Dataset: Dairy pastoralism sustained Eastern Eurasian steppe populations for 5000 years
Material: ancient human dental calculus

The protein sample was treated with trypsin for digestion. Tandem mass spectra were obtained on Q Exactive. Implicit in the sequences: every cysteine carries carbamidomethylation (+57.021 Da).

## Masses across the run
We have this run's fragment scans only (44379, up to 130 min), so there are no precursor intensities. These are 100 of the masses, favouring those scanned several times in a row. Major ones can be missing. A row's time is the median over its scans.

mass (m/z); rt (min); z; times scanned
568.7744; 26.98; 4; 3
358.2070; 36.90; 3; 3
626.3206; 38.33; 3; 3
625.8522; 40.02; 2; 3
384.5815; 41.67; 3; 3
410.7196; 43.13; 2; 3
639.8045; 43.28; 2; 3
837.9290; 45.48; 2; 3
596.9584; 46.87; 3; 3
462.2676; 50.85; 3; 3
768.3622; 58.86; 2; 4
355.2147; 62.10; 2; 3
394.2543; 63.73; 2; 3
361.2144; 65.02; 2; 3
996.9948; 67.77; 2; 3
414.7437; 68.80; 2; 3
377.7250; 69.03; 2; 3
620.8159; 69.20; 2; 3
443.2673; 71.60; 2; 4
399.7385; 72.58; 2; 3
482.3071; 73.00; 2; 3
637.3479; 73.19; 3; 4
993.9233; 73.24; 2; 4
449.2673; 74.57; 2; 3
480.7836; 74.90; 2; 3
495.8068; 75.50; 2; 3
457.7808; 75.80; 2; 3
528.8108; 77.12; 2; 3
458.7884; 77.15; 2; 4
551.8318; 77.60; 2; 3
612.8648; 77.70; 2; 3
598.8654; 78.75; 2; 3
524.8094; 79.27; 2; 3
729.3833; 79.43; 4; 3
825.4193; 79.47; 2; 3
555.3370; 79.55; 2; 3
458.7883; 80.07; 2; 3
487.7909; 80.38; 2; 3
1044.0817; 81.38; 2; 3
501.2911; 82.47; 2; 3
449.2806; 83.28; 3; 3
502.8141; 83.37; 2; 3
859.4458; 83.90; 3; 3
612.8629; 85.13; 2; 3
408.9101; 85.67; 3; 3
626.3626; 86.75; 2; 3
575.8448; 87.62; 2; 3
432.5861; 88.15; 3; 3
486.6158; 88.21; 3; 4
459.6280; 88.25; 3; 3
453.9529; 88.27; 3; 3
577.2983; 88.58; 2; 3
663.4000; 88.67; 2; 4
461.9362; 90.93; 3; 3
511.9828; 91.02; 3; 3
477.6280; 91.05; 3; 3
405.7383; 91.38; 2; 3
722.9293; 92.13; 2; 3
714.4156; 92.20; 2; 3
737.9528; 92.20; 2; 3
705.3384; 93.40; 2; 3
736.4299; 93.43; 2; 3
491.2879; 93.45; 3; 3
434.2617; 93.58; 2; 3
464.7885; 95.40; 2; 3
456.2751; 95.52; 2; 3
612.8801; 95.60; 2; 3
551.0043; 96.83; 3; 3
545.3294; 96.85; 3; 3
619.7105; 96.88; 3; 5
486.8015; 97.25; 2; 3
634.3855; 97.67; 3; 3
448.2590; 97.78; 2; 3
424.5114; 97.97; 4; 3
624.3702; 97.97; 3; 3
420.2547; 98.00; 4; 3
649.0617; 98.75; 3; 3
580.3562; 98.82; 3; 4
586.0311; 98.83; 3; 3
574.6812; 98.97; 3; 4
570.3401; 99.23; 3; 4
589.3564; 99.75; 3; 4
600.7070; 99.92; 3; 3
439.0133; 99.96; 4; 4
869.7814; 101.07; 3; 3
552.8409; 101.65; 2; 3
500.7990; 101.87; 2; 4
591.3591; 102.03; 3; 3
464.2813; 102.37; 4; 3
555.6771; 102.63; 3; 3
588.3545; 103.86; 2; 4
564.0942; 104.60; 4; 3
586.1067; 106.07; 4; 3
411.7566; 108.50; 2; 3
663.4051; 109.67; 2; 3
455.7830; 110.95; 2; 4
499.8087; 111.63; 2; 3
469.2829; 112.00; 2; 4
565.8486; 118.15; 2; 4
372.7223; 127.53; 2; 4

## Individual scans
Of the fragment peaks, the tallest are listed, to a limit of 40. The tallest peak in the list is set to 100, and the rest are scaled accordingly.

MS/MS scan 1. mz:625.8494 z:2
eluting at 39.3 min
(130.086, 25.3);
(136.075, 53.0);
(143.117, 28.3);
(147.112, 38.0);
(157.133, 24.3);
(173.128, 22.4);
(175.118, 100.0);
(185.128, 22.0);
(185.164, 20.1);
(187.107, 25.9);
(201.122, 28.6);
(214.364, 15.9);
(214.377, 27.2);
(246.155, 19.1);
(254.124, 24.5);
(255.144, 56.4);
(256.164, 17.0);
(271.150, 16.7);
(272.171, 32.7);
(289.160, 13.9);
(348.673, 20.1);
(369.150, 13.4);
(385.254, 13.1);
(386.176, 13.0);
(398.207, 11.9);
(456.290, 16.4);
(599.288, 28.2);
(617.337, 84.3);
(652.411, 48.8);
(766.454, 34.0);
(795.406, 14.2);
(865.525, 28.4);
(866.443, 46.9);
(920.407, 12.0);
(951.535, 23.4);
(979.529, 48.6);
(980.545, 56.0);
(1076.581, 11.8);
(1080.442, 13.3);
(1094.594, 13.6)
Suggested sequence: NRN(deam)VNPVALPR [high]
What each peak is:
* 157.13 = internal AL-CO
* 175.12 = y(1)
* 185.13 = internal AL
* 254.12 = b(2)-NH3
* 255.14 = y(2)-NH3
* 271.15 = b(2)
* 272.17 = y(2)
* 348.67 = b(6)²⁺
* 369.15 = b(3)-NH3
* 385.25 = y(3)
* 386.18 = b(3)
* 398.21 = b(7)²⁺
* 456.29 = y(4)
* 599.29 = b(5)
* 617.34 = precursor-NH3²⁺
* 652.41 = y(6)
* 766.45 = y(7)
* 795.41 = b(7)
* 865.53 = y(8)
* 866.44 = b(8)
* 951.54 = a(9)
* 979.53 = b(9)
* 980.55 = y(9)
* 1076.58 = b(10)

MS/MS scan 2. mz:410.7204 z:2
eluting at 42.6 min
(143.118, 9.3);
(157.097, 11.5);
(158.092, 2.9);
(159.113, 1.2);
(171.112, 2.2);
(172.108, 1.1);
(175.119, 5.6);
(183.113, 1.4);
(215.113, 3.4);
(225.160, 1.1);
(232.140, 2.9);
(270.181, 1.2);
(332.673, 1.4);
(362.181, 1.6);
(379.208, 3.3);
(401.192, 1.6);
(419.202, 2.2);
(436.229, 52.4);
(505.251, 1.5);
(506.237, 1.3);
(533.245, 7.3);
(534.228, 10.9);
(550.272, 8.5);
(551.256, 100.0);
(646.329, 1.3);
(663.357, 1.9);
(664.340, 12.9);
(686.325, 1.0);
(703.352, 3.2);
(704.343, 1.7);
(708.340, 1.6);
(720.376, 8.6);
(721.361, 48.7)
Suggested sequence: VGIN(deam)GFGR [high]
What each peak is:
* 143.12 = internal GI-CO
* 157.10 = b(2)
* 158.09 = y(1)-NH3
* 171.11 = internal GI
* 175.12 = y(1)
* 215.11 = y(2)-NH3
* 232.14 = y(2)
* 270.18 = b(3)
* 332.67 = y(6)²⁺
* 362.18 = y(3)-NH3
* 379.21 = y(3)
* 419.20 = y(4)-NH3
* 436.23 = y(4)
* 534.23 = y(5)-NH3
* 551.26 = y(5)
* 664.34 = y(6)
* 721.36 = y(7)

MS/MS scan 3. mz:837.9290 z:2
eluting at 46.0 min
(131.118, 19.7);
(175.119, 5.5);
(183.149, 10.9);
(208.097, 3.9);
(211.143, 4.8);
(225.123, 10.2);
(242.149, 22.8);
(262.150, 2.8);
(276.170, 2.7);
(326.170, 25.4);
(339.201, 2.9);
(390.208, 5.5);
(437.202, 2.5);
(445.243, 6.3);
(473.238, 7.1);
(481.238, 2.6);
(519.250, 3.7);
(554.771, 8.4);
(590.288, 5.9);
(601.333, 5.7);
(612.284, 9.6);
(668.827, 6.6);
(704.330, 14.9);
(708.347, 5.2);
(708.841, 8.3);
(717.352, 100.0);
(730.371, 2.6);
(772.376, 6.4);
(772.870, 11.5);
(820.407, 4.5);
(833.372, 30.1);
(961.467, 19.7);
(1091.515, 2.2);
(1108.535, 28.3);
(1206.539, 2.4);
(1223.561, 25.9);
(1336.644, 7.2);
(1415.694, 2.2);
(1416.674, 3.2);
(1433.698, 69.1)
Suggested sequence: LQPLDFKENAEQSR [high]
What each peak is:
* 175.12 = y(1)
* 183.15 = internal PL-CO
* 211.14 = internal PL
* 225.12 = b(2)-NH3
* 242.15 = b(2)
* 262.15 = y(2)
* 276.17 = internal FK
* 326.17 = internal PLD
* 339.20 = b(3)
* 390.21 = y(3)
* 473.24 = internal PLDF
* 481.24 = y(8)²⁺
* 519.25 = y(4)
* 554.77 = y(9)²⁺
* 590.29 = y(5)
* 601.33 = internal PLDFK
* 612.28 = y(10)²⁺
* 668.83 = y(11)²⁺
* 704.33 = y(6)
* 708.35 = y(12)-H2O²⁺
* 708.84 = y(12)-NH3²⁺
* 717.35 = y(12)²⁺
* 730.37 = internal PLDFKE
* 772.38 = y(13)-H2O²⁺
* 772.87 = y(13)-NH3²⁺
* 833.37 = y(7)
* 961.47 = y(8)
* 1091.52 = y(9)-NH3
* 1108.54 = y(9)
* 1206.54 = y(10)-NH3
* 1223.56 = y(10)
* 1336.64 = y(11)
* 1415.69 = y(12)-H2O
* 1416.67 = y(12)-NH3
* 1433.70 = y(12)

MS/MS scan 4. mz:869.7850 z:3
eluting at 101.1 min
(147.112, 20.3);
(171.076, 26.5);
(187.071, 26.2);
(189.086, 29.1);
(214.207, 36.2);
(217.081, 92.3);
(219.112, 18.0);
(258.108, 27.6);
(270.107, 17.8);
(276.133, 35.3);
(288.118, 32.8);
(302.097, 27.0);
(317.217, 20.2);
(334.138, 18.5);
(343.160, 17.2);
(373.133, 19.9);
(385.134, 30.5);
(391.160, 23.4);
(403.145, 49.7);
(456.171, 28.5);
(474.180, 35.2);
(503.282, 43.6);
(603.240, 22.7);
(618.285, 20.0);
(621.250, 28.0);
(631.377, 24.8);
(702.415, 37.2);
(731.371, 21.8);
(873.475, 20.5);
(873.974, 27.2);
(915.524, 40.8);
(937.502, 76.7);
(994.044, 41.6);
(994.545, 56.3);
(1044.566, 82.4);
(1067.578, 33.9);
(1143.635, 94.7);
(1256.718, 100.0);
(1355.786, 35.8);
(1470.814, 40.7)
Suggested sequence: TDADAFLGAFQDVLVENVAKGEAVK [high]
What each peak is:
* 147.11 = y(1)
* 187.07 = internal DA
* 189.09 = a(2)
* 217.08 = b(2)
* 219.11 = internal AF
* 258.11 = internal ADA
* 270.11 = b(3)-H2O
* 276.13 = internal FQ
* 288.12 = b(3)
* 302.10 = internal DAD
* 317.22 = y(3)
* 334.14 = internal DAF
* 343.16 = internal QDV
* 373.13 = internal DADA
* 385.13 = b(4)-H2O
* 391.16 = internal FQD
* 403.15 = b(4)
* 456.17 = b(5)-H2O
* 474.18 = b(5)
* 503.28 = y(5)
* 603.24 = b(6)-H2O
* 621.25 = b(6)
* 631.38 = y(6)
* 702.42 = y(7)
* 873.48 = y(16)²⁺
* 873.97 = y(16)²⁺ isotope
* 915.52 = y(9)
* 937.50 = y(18)²⁺
* 994.04 = y(19)²⁺
* 994.55 = y(19)²⁺ isotope
* 1044.57 = y(10)
* 1067.58 = y(20)²⁺
* 1143.64 = y(11)
* 1256.72 = y(12)
* 1355.79 = y(13)
* 1470.81 = y(14)

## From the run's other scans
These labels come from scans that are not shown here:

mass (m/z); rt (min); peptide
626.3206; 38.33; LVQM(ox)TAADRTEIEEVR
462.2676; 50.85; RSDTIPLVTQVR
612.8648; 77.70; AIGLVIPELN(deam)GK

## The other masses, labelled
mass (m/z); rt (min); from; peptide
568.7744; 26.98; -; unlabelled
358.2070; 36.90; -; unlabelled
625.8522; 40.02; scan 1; NRN(deam)VNPVALPR
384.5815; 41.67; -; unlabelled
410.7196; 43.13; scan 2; VGIN(deam)GFGR
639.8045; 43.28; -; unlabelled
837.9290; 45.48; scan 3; LQPLDFKENAEQSR
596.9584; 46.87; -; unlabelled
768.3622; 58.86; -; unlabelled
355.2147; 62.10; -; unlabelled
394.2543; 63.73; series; probably an ethoxylated polymer, in a series 44.026 Da apart in neutral mass
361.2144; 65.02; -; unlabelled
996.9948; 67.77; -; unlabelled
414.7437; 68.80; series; probably an ethoxylated polymer, in a series 44.026 Da apart in neutral mass
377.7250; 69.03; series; probably an ethoxylated polymer, in a series 44.026 Da apart in neutral mass
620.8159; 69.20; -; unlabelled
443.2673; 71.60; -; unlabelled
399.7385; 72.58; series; probably an ethoxylated polymer, in a series 44.026 Da apart in neutral mass
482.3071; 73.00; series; probably an ethoxylated polymer, in a series 44.026 Da apart in neutral mass
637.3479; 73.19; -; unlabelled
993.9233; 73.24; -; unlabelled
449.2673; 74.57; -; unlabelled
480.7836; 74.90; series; probably an ethoxylated polymer, in a series 44.026 Da apart in neutral mass
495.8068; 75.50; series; probably an ethoxylated polymer, in a series 44.026 Da apart in neutral mass
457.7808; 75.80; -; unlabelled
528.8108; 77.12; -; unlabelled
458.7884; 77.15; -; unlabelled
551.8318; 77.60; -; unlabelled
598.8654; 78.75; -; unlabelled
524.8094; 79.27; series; probably an ethoxylated polymer, in a series 44.026 Da apart in neutral mass
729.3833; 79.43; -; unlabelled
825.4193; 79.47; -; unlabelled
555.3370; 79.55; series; probably an ethoxylated polymer, in a series 44.026 Da apart in neutral mass
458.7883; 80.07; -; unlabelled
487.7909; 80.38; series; probably an ethoxylated polymer, in a series 44.026 Da apart in neutral mass
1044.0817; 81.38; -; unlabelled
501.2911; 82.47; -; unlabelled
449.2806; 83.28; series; probably an ethoxylated polymer, in a series 44.026 Da apart in neutral mass
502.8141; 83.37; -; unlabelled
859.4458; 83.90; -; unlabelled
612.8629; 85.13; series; probably an ethoxylated polymer, in a series 44.026 Da apart in neutral mass
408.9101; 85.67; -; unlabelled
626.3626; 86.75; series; probably an ethoxylated polymer, in a series 44.026 Da apart in neutral mass
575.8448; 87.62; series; probably an ethoxylated polymer, in a series 44.026 Da apart in neutral mass
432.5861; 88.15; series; probably an ethoxylated polymer, in a series 44.026 Da apart in neutral mass
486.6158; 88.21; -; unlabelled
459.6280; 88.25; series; probably an ethoxylated polymer, in a series 44.026 Da apart in neutral mass
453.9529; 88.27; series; probably an ethoxylated polymer, in a series 44.026 Da apart in neutral mass
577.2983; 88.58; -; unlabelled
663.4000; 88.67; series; probably an ethoxylated polymer, in a series 44.026 Da apart in neutral mass
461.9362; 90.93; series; probably an ethoxylated polymer, in a series 44.026 Da apart in neutral mass
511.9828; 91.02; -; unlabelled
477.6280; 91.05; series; probably an ethoxylated polymer, in a series 44.026 Da apart in neutral mass
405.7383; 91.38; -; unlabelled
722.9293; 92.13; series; probably an ethoxylated polymer, in a series 44.026 Da apart in neutral mass
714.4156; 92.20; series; probably an ethoxylated polymer, in a series 44.026 Da apart in neutral mass
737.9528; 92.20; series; probably an ethoxylated polymer, in a series 44.026 Da apart in neutral mass
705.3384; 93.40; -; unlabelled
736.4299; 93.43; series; probably an ethoxylated polymer, in a series 44.026 Da apart in neutral mass
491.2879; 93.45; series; probably an ethoxylated polymer, in a series 44.026 Da apart in neutral mass
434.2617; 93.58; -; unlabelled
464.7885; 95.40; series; probably an ethoxylated polymer, in a series 44.026 Da apart in neutral mass
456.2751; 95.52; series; probably an ethoxylated polymer, in a series 44.026 Da apart in neutral mass
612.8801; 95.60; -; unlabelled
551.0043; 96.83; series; probably an ethoxylated polymer, in a series 44.026 Da apart in neutral mass
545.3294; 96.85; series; probably an ethoxylated polymer, in a series 44.026 Da apart in neutral mass
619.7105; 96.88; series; probably an ethoxylated polymer, in a series 44.026 Da apart in neutral mass
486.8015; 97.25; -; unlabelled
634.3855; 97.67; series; probably an ethoxylated polymer, in a series 44.026 Da apart in neutral mass
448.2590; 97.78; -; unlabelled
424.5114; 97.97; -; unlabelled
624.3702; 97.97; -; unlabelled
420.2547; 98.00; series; probably an ethoxylated polymer, in a series 44.026 Da apart in neutral mass
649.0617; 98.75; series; probably an ethoxylated polymer, in a series 44.026 Da apart in neutral mass
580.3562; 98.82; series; probably an ethoxylated polymer, in a series 44.026 Da apart in neutral mass
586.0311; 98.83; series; probably an ethoxylated polymer, in a series 44.026 Da apart in neutral mass
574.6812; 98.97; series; probably an ethoxylated polymer, in a series 44.026 Da apart in neutral mass
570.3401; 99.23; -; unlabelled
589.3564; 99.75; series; probably an ethoxylated polymer, in a series 44.026 Da apart in neutral mass
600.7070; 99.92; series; probably an ethoxylated polymer, in a series 44.026 Da apart in neutral mass
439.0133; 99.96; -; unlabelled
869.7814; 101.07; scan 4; TDADAFLGAFQDVLVENVAKGEAVK
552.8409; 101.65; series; probably an ethoxylated polymer, in a series 44.026 Da apart in neutral mass
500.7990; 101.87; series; probably an ethoxylated polymer, in a series 44.026 Da apart in neutral mass
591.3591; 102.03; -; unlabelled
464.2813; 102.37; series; probably an ethoxylated polymer, in a series 44.026 Da apart in neutral mass
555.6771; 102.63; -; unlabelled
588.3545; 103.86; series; probably an ethoxylated polymer, in a series 44.026 Da apart in neutral mass
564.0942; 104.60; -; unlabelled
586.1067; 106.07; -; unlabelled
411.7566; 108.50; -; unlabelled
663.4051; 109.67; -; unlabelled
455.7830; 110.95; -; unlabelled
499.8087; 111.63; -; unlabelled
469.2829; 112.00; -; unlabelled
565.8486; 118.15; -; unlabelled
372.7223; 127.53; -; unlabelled